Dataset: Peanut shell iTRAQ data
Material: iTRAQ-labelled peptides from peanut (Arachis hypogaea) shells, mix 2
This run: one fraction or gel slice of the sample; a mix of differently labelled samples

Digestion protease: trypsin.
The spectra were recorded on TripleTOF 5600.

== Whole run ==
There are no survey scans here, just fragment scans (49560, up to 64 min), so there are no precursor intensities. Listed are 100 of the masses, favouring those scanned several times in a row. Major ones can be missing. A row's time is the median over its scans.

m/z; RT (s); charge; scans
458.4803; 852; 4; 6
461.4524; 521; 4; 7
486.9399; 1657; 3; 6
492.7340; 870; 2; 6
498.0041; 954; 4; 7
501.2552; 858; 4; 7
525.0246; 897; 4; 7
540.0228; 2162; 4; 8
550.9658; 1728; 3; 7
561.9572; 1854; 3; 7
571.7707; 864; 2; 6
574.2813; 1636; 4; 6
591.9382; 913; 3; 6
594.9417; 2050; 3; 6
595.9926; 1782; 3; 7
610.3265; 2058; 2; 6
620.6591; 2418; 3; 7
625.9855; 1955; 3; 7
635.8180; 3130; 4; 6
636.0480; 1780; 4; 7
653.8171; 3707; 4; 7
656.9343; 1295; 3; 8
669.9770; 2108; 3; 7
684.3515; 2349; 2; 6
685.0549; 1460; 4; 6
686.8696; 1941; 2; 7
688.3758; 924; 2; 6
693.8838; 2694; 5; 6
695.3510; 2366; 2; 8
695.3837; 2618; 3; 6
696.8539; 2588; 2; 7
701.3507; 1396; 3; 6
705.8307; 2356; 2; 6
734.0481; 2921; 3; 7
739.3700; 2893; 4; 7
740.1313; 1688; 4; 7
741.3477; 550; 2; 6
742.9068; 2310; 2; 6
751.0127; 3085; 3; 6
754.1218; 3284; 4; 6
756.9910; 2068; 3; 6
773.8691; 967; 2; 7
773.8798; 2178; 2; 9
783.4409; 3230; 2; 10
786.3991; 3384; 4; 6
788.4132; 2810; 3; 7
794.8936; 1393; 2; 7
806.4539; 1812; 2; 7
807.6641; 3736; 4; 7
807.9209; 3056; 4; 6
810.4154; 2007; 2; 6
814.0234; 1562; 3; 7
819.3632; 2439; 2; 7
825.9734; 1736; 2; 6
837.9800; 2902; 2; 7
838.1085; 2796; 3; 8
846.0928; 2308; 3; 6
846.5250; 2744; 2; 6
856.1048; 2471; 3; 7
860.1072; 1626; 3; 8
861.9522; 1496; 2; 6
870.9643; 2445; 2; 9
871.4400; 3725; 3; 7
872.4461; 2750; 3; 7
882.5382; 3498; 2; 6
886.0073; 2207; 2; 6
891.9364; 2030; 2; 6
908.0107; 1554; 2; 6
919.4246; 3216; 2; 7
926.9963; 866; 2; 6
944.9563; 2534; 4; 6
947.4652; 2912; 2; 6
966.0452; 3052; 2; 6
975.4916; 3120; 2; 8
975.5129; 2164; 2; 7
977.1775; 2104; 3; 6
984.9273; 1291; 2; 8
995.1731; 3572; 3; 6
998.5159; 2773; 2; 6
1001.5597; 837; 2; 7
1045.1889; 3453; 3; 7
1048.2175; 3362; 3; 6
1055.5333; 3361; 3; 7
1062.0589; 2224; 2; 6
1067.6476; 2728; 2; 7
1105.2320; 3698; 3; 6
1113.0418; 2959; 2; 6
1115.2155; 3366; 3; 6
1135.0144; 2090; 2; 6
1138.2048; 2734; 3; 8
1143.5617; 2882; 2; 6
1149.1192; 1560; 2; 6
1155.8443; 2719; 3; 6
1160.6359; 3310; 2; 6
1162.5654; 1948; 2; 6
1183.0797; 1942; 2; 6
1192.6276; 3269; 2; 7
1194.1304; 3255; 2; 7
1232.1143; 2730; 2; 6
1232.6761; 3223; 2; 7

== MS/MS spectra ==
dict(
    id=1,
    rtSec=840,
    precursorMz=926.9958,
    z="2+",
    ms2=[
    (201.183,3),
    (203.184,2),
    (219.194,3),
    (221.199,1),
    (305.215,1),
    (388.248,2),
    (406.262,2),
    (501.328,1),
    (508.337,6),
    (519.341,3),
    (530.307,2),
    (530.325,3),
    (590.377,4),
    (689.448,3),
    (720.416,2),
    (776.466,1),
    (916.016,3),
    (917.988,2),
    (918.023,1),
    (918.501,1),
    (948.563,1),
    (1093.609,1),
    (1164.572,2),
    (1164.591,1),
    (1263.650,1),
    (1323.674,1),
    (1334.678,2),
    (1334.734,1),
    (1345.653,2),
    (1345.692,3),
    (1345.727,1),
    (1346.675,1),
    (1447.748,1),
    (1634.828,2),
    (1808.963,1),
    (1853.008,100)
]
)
Candidate: [+304.2054]-TLAVSATYPDGK[+304.2054] with a sodium ion in place of a proton (+21.982 Da) (unlocalised) 90%
Peak annotations: y2 at 508.34 | y8 at 1164.57 | y9 at 1263.65 | y10 at 1334.68 | y11 at 1447.75 | b1 at 406.26 | b2 at 519.34 | b3 at 590.38 | b4 at 689.45 | b5 at 776.47 | b7 at 948.56 | b10 at 1345.69 | b2-H2O at 501.33 | b8-H2O at 1093.61 | precursor-H2O++ at 918.02 | precursor-NH3++ at 918.50 | precursor at 1853.01 | tag ion at 305.22 | b10 13C at 1346.68

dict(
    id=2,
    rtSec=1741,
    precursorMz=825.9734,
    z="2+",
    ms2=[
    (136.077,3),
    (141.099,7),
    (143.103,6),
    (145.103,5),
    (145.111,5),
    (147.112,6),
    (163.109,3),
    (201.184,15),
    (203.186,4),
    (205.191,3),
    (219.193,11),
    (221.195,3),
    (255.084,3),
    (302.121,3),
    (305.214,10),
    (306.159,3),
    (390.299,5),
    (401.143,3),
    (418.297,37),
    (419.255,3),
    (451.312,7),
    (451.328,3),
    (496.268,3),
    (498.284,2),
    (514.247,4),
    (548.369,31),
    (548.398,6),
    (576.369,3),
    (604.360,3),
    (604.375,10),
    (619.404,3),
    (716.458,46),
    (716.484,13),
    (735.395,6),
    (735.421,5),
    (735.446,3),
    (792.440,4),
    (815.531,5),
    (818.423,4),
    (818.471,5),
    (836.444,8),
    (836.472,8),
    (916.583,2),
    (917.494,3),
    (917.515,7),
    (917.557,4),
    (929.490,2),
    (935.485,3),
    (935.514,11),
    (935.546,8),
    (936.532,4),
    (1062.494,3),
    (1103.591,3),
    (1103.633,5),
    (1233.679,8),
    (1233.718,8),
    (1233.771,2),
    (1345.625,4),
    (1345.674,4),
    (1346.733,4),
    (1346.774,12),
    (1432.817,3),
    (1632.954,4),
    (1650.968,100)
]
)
Candidate: [+304.2054]-IWMTVPAPK[+304.2054] 99%
Peak annotations: y1 at 451.31 | y2 at 548.37 | y3 at 619.40 | y4 at 716.46 | y5 at 815.53 | y6 at 916.58 | y8 at 1233.68 | b1 at 418.30 | b2 at 604.38 | b3 at 735.42 | b4 at 836.47 | b5 at 935.55 | b7 at 1103.63 | b4-H2O at 818.47 | b5-H2O at 917.52 | a1 at 390.30 | a2 at 576.37 | precursor at 1650.97 | tag ion at 305.21

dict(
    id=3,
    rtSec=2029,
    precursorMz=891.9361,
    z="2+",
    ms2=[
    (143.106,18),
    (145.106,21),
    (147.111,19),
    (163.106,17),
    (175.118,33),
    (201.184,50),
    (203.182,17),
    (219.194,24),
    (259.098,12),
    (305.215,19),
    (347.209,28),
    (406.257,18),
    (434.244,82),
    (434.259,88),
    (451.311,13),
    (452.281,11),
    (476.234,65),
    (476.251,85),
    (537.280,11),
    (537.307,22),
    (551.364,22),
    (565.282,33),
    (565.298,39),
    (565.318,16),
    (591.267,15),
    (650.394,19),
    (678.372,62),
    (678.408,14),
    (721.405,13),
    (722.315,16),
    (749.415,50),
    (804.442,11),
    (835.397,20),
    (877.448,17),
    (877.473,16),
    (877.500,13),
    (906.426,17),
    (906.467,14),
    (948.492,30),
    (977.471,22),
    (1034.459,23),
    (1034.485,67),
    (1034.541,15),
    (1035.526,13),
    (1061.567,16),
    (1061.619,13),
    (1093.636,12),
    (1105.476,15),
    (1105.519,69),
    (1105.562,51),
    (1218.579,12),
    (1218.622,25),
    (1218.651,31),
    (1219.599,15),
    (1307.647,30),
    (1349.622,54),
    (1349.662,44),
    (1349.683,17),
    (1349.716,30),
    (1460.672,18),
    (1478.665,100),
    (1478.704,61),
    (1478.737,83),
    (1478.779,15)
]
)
Candidate: [+304.2054]-EMLAGAALMDEATR 99%
Peak annotations: y1 at 175.12 | y3 at 347.21 | y4 at 476.25 | y5 at 591.27 | y6 at 722.32 | y7 at 835.40 | y8 at 906.43 | y9 at 977.47 | y10 at 1034.49 | y11 at 1105.52 | y12 at 1218.62 | y13 at 1349.66 | b1 at 434.26 | b2 at 565.30 | b3 at 678.37 | b4 at 749.42 | b6 at 877.47 | b7 at 948.49 | b8 at 1061.62 | b10 at 1307.65 | a1 at 406.26 | a2 at 537.31 | a3 at 650.39 | tag ion at 305.22

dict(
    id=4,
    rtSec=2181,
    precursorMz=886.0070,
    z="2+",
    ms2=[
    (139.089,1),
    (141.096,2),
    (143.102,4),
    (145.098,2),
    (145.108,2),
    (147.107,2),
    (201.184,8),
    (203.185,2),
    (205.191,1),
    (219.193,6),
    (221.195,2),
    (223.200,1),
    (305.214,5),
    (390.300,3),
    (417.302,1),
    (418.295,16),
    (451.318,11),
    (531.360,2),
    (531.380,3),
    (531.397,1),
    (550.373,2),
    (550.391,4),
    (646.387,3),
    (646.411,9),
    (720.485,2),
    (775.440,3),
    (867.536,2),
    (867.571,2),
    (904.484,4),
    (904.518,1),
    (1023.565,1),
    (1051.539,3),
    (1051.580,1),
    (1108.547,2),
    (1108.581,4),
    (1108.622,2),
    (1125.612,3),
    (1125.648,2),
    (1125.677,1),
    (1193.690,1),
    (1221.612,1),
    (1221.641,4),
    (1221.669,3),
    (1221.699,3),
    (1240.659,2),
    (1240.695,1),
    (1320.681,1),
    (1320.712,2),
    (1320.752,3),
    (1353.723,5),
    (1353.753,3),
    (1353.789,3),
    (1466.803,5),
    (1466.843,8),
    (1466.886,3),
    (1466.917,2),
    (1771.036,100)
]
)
Candidate: [+304.2054]-ILDEEFGIVK[+304.2054] 99%
Peak annotations: y1 at 451.32 | y2 at 550.39 | y4 at 720.49 | y5 at 867.57 | y7 at 1125.65 | y8 at 1240.66 | y9 at 1353.75 | b1 at 418.30 | b2 at 531.38 | b3 at 646.41 | b4 at 775.44 | b5 at 904.48 | b6 at 1051.58 | b7 at 1108.58 | b8 at 1221.67 | b9 at 1320.75 | y7-NH3 at 1108.62 | a1 at 390.30 | a6 at 1023.57 | precursor at 1771.04 | tag ion at 305.21

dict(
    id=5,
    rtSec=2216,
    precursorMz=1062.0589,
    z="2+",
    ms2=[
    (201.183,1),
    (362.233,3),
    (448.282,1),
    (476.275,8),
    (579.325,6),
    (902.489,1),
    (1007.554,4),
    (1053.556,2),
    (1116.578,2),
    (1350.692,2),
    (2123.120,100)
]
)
Candidate: [+304.2054]-GNPTVEVDLVTDQLYR 90%
Peak annotations: y4 at 579.33 | y8 at 1007.55 | y11 at 1350.69 | b1 at 362.23 | b2 at 476.28 | b6 at 902.49 | b8 at 1116.58 | a2 at 448.28 | precursor-NH3++ at 1053.56 | precursor at 2123.12

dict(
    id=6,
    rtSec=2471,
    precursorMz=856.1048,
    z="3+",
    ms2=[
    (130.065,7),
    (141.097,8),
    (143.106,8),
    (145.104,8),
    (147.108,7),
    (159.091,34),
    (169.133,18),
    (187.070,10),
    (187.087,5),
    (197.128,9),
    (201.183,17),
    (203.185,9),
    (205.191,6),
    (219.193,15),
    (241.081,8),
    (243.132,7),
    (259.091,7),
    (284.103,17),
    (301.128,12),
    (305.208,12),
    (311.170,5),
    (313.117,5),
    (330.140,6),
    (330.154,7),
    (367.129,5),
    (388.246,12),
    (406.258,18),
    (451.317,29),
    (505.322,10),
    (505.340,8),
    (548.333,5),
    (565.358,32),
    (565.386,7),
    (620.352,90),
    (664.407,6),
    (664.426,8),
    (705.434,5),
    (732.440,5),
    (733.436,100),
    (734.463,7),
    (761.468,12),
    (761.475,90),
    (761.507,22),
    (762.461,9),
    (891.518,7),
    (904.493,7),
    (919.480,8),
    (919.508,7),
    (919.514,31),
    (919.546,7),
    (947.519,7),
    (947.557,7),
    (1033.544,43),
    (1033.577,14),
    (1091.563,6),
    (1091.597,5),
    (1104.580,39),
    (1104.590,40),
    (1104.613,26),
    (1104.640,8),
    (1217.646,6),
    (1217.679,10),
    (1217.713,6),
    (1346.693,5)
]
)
Candidate: [+304.2054]-TVDLWNALEEGSGEPVNK[+304.2054] 99%
Peak annotations: y1 at 451.32 | y2 at 565.36 | y3 at 664.43 | y4 at 761.48 | y8 at 1091.60 | b1 at 406.26 | b2 at 505.32 | b3 at 620.35 | b4 at 733.44 | b5 at 919.51 | b6 at 1033.54 | b7 at 1104.59 | b8 at 1217.68 | y2-NH3 at 548.33 | a4 at 705.43 | a5 at 891.52 | internal PV-CO at 169.13 | internal EG at 187.07 | internal PV at 197.13 | internal EE-H2O at 241.08 | internal LE at 243.13 | internal EE at 259.09 | internal WN at 301.13 | internal PVN at 311.17 | imm(W) at 159.09 | tag ion at 305.21

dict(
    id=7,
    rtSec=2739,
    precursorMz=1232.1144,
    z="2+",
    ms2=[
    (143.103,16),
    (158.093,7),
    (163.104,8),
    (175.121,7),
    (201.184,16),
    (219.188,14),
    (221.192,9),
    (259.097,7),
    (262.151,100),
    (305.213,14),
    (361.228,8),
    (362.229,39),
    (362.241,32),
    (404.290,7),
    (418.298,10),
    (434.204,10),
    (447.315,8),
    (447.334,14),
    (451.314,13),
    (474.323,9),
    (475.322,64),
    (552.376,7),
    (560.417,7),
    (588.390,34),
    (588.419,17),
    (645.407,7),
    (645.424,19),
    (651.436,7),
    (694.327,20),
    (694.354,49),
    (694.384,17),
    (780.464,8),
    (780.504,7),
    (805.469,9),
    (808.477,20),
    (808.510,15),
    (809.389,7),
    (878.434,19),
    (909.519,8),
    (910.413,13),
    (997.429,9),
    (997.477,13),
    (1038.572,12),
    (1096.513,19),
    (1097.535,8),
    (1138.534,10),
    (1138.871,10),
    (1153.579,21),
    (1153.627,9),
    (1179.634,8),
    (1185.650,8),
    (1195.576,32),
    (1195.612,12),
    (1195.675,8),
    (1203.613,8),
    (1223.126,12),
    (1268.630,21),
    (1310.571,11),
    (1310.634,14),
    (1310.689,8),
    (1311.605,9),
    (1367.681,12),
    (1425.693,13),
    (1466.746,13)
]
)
Candidate: [+304.2054]-GILGYTEDDVVSTDFLGDSR 99%
Peak annotations: y1 at 175.12 | y2 at 262.15 | y4 at 434.20 | y6 at 694.35 | y7 at 809.39 | y8 at 910.41 | y9 at 997.48 | y10 at 1096.51 | y11 at 1195.61 | y12 at 1310.63 | y13 at 1425.69 | b1 at 362.23 | b2 at 475.32 | b3 at 588.39 | b4 at 645.42 | b5 at 808.48 | b6 at 909.52 | b7 at 1038.57 | b8 at 1153.63 | b9 at 1268.63 | b10 at 1367.68 | b11 at 1466.75 | y1-NH3 at 158.09 | a2 at 447.32 | a3 at 560.42 | a5 at 780.50 | precursor-H2O++ at 1223.13 | tag ion at 305.21 | y10 13C at 1097.54

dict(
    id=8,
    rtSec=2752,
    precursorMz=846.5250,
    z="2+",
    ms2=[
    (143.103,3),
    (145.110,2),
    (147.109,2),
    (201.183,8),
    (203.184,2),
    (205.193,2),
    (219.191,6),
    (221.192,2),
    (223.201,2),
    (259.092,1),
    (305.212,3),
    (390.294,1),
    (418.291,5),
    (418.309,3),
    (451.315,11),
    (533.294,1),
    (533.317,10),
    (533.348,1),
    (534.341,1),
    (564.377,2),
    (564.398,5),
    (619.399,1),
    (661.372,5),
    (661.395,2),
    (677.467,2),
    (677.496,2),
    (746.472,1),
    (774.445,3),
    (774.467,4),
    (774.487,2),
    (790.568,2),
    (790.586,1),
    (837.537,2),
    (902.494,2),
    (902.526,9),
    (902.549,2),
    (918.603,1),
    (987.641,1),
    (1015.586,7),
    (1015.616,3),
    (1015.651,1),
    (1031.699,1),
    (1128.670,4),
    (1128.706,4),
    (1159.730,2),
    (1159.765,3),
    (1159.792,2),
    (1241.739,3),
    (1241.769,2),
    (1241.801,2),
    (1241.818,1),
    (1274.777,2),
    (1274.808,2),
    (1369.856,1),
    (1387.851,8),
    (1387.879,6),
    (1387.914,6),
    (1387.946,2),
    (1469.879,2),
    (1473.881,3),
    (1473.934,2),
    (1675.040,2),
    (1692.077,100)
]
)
Candidate: [+304.2054]-LDQLQLLLK[+304.2054] 99%
Peak annotations: y1 at 451.32 | y2 at 564.40 | y3 at 677.50 | y4 at 790.57 | y5 at 918.60 | y6 at 1031.70 | y7 at 1159.77 | y8 at 1274.81 | b1 at 418.29 | b2 at 533.32 | b3 at 661.37 | b4 at 774.47 | b5 at 902.53 | b6 at 1015.62 | b7 at 1128.71 | b8 at 1241.77 | a1 at 390.29 | a4 at 746.47 | precursor-H2O++ at 837.54 | precursor at 1692.08 | tag ion at 305.21

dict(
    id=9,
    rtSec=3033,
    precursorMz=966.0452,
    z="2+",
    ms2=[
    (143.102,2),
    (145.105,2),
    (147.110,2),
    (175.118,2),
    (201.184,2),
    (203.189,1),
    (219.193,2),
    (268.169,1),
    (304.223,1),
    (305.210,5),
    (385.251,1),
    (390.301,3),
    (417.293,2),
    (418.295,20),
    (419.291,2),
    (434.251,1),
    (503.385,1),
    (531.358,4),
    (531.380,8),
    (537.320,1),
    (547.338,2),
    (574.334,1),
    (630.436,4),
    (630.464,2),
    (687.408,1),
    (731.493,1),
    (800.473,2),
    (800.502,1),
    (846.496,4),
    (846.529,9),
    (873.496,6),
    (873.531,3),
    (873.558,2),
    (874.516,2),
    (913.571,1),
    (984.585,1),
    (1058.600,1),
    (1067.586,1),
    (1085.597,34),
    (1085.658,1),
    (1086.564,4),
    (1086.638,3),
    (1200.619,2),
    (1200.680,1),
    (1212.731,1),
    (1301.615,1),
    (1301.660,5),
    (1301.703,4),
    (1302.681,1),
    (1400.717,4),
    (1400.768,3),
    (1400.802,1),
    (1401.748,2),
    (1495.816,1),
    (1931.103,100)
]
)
Candidate: [+304.2054]-IIVTDPDSVLNALTR 99%
Peak annotations: y1 at 175.12 | y5 at 574.33 | y6 at 687.41 | y8 at 873.53 | y10 at 1085.60 | y11 at 1200.62 | y12 at 1301.66 | y13 at 1400.72 | b1 at 418.30 | b2 at 531.38 | b3 at 630.44 | b4 at 731.49 | b5 at 846.53 | b7 at 1058.60 | y10-H2O at 1067.59 | y14-H2O at 1495.82 | a1 at 390.30 | a2 at 503.39 | precursor at 1931.10 | tag ion at 305.21 | b1 13C at 419.29 | y12 13C at 1302.68

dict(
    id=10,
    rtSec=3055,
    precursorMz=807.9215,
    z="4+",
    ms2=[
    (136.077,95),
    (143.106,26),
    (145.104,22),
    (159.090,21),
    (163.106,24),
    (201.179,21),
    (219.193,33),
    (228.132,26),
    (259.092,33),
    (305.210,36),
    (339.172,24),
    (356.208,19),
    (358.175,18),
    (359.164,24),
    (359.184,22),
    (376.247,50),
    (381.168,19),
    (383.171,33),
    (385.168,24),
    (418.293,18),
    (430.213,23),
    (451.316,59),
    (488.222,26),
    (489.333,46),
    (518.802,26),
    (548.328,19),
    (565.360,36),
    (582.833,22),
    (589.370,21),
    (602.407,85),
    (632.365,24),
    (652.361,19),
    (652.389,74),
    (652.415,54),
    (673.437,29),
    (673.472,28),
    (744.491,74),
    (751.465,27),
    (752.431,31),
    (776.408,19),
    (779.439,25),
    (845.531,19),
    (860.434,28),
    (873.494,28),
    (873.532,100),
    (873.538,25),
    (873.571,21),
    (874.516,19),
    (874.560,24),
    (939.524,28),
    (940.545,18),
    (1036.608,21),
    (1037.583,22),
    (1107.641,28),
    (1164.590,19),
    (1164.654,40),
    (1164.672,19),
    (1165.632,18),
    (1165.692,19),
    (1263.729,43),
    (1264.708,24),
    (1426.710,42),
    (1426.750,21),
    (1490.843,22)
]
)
Candidate: [+304.2054]-ALIAAEYAGVQVQLAPNFEMGVSNK[+304.2054] 99%
Peak annotations: y1 at 451.32 | y2 at 565.36 | y3 at 652.39 | y4 at 751.47 | y6 at 939.52 | y10 at 1426.71 | b1 at 376.25 | b2 at 489.33 | b3 at 602.41 | b5 at 744.49 | b6 at 873.53 | b7 at 1036.61 | b8 at 1107.64 | b9 at 1164.65 | b10 at 1263.73 | b12 at 1490.84 | y2-NH3 at 548.33 | a6 at 845.53 | internal VQ at 228.13 | internal GVSN at 358.18 | internal APNF at 430.21 | imm(Y) at 136.08 | tag ion at 305.21

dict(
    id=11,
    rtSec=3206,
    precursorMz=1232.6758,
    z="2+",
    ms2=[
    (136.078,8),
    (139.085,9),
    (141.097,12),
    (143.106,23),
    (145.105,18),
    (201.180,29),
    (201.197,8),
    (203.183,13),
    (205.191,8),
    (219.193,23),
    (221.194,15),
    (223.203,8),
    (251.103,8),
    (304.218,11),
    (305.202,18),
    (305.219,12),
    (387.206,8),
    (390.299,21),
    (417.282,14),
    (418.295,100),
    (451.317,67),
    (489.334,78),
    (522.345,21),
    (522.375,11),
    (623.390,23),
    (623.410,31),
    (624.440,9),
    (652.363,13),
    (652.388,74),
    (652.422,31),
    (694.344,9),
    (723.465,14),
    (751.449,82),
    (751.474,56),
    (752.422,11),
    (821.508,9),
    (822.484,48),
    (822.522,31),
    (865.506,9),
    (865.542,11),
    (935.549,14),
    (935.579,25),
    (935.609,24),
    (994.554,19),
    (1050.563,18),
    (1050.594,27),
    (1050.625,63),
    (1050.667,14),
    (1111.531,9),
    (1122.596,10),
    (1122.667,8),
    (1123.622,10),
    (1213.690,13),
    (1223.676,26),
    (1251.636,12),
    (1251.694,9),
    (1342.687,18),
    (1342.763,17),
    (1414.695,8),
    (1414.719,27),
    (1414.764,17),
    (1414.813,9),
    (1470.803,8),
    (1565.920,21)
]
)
Candidate: [+304.2054]-LAYVALDYEQELETAK[+304.2054] 99%
Peak annotations: y1 at 451.32 | y2 at 522.35 | y3 at 623.41 | y4 at 752.42 | y5 at 865.54 | y6 at 994.55 | y7 at 1122.60 | y8 at 1251.69 | y9 at 1414.72 | b1 at 418.30 | b2 at 489.33 | b3 at 652.39 | b4 at 751.47 | b5 at 822.48 | b6 at 935.58 | b7 at 1050.63 | b8 at 1213.69 | b9 at 1342.69 | b10 at 1470.80 | a1 at 390.30 | a4 at 723.47 | precursor-H2O++ at 1223.68 | imm(Y) at 136.08

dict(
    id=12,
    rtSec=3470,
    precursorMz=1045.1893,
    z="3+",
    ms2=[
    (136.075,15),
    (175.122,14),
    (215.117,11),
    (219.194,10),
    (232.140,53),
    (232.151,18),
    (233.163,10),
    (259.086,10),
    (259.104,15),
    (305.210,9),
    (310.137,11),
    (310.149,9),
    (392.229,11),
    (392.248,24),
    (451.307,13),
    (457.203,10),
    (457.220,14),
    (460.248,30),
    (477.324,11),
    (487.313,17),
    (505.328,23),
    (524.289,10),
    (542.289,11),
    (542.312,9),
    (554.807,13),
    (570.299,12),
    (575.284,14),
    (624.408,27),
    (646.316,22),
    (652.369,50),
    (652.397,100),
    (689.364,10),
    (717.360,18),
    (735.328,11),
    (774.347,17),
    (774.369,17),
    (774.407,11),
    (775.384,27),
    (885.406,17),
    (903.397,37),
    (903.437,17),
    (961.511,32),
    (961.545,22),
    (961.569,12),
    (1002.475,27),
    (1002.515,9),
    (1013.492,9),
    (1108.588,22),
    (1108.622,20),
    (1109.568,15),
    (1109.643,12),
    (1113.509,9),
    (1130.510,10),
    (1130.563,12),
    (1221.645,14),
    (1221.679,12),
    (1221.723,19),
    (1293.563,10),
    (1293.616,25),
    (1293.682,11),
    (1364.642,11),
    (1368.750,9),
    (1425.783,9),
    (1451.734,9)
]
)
Candidate: [+304.2054]-SLFPPDFLFGVGTSAYQVEGAADIDGR 99%
Peak annotations: y1 at 175.12 | y2 at 232.14 | y4 at 460.25 | y5 at 575.28 | y6 at 646.32 | y7 at 717.36 | y8 at 774.37 | y9 at 903.40 | y10 at 1002.48 | y11 at 1130.56 | y12 at 1293.62 | y13 at 1364.64 | y14 at 1451.73 | y20++ at 1013.49 | b1 at 392.25 | b2 at 505.33 | b3 at 652.40 | b6 at 961.55 | b7 at 1108.59 | b8 at 1221.68 | b9 at 1368.75 | b10 at 1425.78 | y2-NH3 at 215.12 | y9-H2O at 885.41 | y11-NH3 at 1113.51 | b2-H2O at 487.31 | a2 at 477.32 | a3 at 624.41 | internal PPD at 310.14 | internal FPPD at 457.20 | internal PPDFL at 570.30 | imm(Y) at 136.08 | tag ion at 305.21

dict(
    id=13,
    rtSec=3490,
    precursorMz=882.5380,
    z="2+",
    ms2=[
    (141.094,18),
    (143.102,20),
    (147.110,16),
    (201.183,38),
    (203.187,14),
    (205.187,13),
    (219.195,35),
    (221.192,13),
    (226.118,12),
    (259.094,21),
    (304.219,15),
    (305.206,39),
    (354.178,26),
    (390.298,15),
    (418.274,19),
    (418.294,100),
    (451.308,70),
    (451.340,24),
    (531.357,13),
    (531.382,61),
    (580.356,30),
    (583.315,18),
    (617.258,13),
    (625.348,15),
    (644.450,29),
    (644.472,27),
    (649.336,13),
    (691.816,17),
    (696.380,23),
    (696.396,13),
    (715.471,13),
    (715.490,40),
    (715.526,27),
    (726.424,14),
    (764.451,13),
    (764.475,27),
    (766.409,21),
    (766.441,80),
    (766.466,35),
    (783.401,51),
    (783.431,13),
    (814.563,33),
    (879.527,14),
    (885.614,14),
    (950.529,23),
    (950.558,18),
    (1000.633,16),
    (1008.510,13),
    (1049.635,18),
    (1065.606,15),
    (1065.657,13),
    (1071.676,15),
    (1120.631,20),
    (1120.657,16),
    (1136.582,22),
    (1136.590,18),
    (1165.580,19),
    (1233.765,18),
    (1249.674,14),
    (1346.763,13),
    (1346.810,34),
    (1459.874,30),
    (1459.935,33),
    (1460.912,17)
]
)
Candidate: [+304.2054]-ILLAVADALEK[+304.2054] 99%
Peak annotations: y1 at 451.31 | y2 at 580.36 | y4 at 764.48 | y5 at 879.53 | y6 at 950.56 | y7 at 1049.64 | y8 at 1120.66 | y9 at 1233.77 | y10 at 1346.81 | b1 at 418.29 | b2 at 531.38 | b3 at 644.47 | b4 at 715.49 | b5 at 814.56 | b6 at 885.61 | b7 at 1000.63 | b8 at 1071.68 | a1 at 390.30
Apparently also in the isolation window: [+304.2054]-YDISPQQIEELINGYANLVSLVPSMK[+304.2054] (4+), giving b3 at 696.40 | y4 at 766.44 | b4 at 783.43 | b7 at 1136.59 | b8 at 1249.67

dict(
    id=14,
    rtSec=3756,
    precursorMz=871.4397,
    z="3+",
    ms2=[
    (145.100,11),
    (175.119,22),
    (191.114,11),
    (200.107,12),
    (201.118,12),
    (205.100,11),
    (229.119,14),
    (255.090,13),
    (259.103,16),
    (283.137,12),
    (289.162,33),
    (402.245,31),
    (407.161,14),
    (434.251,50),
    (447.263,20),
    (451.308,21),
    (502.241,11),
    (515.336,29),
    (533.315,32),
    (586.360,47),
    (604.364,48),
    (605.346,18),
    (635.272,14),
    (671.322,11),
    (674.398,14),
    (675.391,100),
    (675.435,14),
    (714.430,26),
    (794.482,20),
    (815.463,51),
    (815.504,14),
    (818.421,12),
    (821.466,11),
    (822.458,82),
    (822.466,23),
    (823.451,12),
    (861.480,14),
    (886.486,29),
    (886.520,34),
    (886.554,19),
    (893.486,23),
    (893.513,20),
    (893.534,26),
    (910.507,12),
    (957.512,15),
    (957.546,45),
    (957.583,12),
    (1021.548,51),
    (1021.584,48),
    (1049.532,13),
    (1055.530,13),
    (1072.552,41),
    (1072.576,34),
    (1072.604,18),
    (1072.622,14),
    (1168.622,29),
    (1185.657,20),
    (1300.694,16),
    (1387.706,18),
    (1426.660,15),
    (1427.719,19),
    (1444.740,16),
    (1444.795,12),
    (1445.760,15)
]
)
Candidate: [+304.2054]-EVAAFAQFGSDLDAATQALLNR 99%
Peak annotations: y1 at 175.12 | y2 at 289.16 | y3 at 402.25 | y4 at 515.34 | y5 at 586.36 | y6 at 714.43 | y7 at 815.46 | y8 at 886.52 | y9 at 957.55 | y10 at 1072.58 | y11 at 1185.66 | y12 at 1300.69 | y13 at 1387.71 | y14 at 1444.74 | b1 at 434.25 | b2 at 533.32 | b3 at 604.36 | b4 at 675.39 | b5 at 822.47 | b6 at 893.51 | b7 at 1021.55 | b8 at 1168.62 | b11 at 1427.72 | y10-NH3 at 1055.53 | a5 at 794.48 | internal AQ at 200.11 | internal FG at 205.10 | internal DL at 229.12 | internal FGSD at 407.16 | y14 13C at 1445.76

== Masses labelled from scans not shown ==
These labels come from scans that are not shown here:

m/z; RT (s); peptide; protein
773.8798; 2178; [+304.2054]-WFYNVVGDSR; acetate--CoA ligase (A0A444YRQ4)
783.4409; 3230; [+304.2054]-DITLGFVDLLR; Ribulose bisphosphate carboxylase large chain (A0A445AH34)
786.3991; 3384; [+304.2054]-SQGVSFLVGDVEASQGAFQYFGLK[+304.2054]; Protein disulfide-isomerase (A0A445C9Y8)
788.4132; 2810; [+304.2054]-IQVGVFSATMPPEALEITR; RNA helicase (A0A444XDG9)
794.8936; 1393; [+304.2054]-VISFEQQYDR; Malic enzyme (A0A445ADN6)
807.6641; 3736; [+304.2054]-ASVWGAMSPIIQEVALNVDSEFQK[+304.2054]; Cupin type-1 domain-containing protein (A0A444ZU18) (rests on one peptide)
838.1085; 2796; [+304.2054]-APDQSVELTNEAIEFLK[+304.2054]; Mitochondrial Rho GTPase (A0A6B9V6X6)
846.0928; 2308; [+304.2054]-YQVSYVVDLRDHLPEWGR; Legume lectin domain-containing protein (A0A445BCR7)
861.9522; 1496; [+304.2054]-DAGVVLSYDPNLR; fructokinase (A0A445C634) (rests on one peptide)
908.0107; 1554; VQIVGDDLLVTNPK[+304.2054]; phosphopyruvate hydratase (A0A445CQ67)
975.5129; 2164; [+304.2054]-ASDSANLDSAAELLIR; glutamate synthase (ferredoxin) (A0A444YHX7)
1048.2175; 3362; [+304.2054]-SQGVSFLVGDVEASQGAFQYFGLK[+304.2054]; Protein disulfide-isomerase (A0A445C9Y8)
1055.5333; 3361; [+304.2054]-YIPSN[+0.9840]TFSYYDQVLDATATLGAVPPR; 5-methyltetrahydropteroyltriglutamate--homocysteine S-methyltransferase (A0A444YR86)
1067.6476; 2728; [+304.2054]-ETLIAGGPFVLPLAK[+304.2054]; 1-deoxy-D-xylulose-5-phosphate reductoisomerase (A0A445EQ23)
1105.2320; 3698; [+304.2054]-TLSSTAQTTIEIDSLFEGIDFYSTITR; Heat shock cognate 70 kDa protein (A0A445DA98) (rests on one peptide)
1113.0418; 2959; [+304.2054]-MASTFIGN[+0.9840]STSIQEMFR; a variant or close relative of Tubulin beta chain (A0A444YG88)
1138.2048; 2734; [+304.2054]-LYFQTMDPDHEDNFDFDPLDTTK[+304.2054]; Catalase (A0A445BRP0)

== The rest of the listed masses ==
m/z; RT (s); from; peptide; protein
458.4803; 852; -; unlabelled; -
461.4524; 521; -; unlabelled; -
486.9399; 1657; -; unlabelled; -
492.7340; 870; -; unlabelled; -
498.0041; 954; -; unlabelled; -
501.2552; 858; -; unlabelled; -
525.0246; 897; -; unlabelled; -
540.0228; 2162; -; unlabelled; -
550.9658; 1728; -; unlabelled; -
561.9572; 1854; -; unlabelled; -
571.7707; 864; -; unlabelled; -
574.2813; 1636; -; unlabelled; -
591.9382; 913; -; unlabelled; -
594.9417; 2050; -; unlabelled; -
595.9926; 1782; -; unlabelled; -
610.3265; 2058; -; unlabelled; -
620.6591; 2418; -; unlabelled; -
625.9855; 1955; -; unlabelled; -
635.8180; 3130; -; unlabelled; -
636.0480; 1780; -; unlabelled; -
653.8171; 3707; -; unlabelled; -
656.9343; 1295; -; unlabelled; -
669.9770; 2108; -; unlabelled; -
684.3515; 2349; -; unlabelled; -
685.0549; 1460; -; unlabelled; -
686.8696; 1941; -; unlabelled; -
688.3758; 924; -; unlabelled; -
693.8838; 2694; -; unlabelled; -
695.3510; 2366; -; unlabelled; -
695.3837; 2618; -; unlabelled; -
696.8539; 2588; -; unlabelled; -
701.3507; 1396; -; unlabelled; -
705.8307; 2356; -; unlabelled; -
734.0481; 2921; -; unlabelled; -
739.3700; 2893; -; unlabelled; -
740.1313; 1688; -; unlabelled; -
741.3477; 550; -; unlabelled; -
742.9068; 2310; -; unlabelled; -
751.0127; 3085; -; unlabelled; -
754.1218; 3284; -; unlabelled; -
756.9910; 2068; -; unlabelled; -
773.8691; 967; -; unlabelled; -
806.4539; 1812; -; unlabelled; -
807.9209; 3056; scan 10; [+304.2054]-ALIAAEYAGVQVQLAPNFEMGVSNK[+304.2054]; a variant or close relative of Elongation factor 1-gamma (A0A444XX41)
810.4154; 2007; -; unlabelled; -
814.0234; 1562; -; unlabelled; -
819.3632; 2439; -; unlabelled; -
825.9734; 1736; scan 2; [+304.2054]-IWMTVPAPK[+304.2054]; Aldehyde dehydrogenase family 7 member A1 (A0A445A1D6)
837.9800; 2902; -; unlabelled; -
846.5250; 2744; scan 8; [+304.2054]-LDQLQLLLK[+304.2054]; 2,3-bisphosphoglycerate-independent phosphoglycerate mutase (A0A445DE35)
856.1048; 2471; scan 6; [+304.2054]-TVDLWNALEEGSGEPVNK[+304.2054]; Aminopeptidase (A0A445C8Y0)
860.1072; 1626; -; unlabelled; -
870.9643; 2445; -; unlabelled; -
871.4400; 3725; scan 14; [+304.2054]-EVAAFAQFGSDLDAATQALLNR; atp1
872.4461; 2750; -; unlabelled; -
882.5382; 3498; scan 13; [+304.2054]-ILLAVADALEK[+304.2054]; Delta-1-pyrroline-5-carboxylate synthase (A0A444ZNE3)
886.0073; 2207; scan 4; [+304.2054]-ILDEEFGIVK[+304.2054]; Glyceraldehyde-3-phosphate dehydrogenase (A0A445CD15)
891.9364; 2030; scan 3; [+304.2054]-EMLAGAALMDEATR; Glucose-6-phosphate isomerase (A0A445BTQ1)
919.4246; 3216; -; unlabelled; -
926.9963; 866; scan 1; [+304.2054]-TLAVSATYPDGK[+304.2054] and a sodium ion in place of a proton (+21.982 Da), position not fixed by the fragments; Lectin (A0A444XSL0)
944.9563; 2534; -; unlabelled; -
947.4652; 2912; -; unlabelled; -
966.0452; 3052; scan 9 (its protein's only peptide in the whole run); [+304.2054]-IIVTDPDSVLNALTR; S1 motif domain-containing protein (A0A445B891) (rests on one peptide)
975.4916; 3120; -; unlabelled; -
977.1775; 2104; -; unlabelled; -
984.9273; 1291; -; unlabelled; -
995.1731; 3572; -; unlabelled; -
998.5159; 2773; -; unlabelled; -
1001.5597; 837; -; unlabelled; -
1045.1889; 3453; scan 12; [+304.2054]-SLFPPDFLFGVGTSAYQVEGAADIDGR; Beta-glucosidase (A0A444Y206)
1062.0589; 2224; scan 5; [+304.2054]-GNPTVEVDLVTDQLYR; phosphopyruvate hydratase (A0A444X7E6)
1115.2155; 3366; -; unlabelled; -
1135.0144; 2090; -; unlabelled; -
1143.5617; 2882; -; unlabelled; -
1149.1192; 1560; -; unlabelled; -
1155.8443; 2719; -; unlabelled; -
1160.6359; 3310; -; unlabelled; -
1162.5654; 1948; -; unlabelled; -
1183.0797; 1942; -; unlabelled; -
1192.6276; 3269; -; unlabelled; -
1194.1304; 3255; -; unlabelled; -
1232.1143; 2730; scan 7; [+304.2054]-GILGYTEDDVVSTDFLGDSR; a variant or close relative of Glyceraldehyde-3-phosphate dehydrogenase (A0A444XWG6)
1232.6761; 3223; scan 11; [+304.2054]-LAYVALDYEQELETAK[+304.2054]; Actin (A0A445B5F8)

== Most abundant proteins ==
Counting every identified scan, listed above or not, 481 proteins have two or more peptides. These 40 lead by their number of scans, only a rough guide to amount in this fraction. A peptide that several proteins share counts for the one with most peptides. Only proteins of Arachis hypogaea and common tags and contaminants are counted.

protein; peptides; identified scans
5-methyltetrahydropteroyltriglutamate--homocysteine S-methyltransferase (Ahy_B06g084100, A0A444YR86); 10; 119
ATP synthase subunit alpha (atp1, A0A8F2YUP9); 4; 114
Alpha-methyl-mannoside-specific lectin (Q70DJ5); 8; 97
Actin (Ahy_A10g048551, A0A445B5F8); 9; 92
Legume lectin domain-containing protein (Ahy_A09g041438, A0A445BCR7); 6; 92
Catalase (Ahy_A08g037744, A0A445BRP0); 8; 60
Legume lectin domain-containing protein (Ahy_A09g041451, A0A445BCT0); 9; 58
Phosphoglycerate kinase (Ahy_A07g035836, A0A445CEI5); 5; 55
Malic enzyme (Ahy_A05g023259, A0A445D2W2); 8; 49
Uncharacterized protein (DS421_19g665770, A0A6B9VBK0); 2; 47
Germin-like protein (Ahy_A09g045604, A0A445BMQ6); 4; 44
Protein disulfide-isomerase (Ahy_A07g033739, A0A445C9Y8); 6; 43
Uncharacterized protein (Ahy_A04g017068, A0A445D9V5); 2; 43
Small ribosomal subunit protein uS10 domain-containing protein (Ahy_A02g009160, A0A445EG00); 2; 39
Elongation factor 1-alpha (Ahy_A09g041498, A0A445BD10); 3; 37
Lipoxygenase (Ahy_A09g045482, A0A445BMH6); 16; 36
phosphopyruvate hydratase (Ahy_A06g027922, A0A445CQ67); 10; 33
Tubulin beta chain (Ahy_B06g079820, A0A444YG88); 9; 33
D-3-phosphoglycerate dehydrogenase (Ahy_B09g099960, A0A444XV99); 3; 33
Lectin (Ahy_B09g098987, A0A444XSL0); 2; 32
V-type proton ATPase catalytic subunit A (Ahy_A04g021649, A0A445DLJ6); 7; 31
Lipoxygenase (DS421_19g647410, A0A6B9V5K7); 11; 30
Ribulose bisphosphate carboxylase large chain (Ahy_B02g059664, A0A445AH34); 6; 30
RNA helicase (Ahy_B09g095296, A0A444XDG9); 4; 29
ATP synthase subunit beta (Ahy_B09g099922, A0A444XW75); 9; 27
phosphopyruvate hydratase (Ahy_B10g105156, A0A444X7E6); 2; 27
Alpha-1,4 glucan phosphorylase (Ahy_A10g047551, A0A445B2U3); 5; 24
Phosphoglycerate kinase (Ahy_B08g090732, A0A444Y0J8); 5; 24
Glucose-6-phosphate isomerase (Ahy_A08g038524, A0A445BTQ1); 6; 23
lactoylglutathione lyase (Ahy_A03g014445, A0A445DY22); 3; 23
33 kDa subunit of oxygen evolving system of photosystem II (Ahy_A07g031238, A0A445C3D7); 2; 23
Beta-glucosidase (Ahy_B08g091286, A0A444Y206); 2; 23
Glyceraldehyde-3-phosphate dehydrogenase (Ahy_B08g088981, A0A444XWG6); 2; 23
ATP synthase subunit beta, plastid (Ahy_B02g059665, A0A445AGZ1); 6; 22
Tr-type G domain-containing protein (Ahy_B08g091358, A0A444Y212); 4; 22
Glyceraldehyde-3-phosphate dehydrogenase (F8UX79); 4; 22
Triosephosphate isomerase (Ahy_B06g082725, A0A444YP41); 3; 22
Tyrosinase copper-binding domain-containing protein (Ahy_A03g010959, A0A445DP80); 3; 21
Malate dehydrogenase (Ahy_A03g014799, A0A445DYK2); 9; 20
Aminopeptidase (Ahy_A07g033251, A0A445C8Y0); 7; 20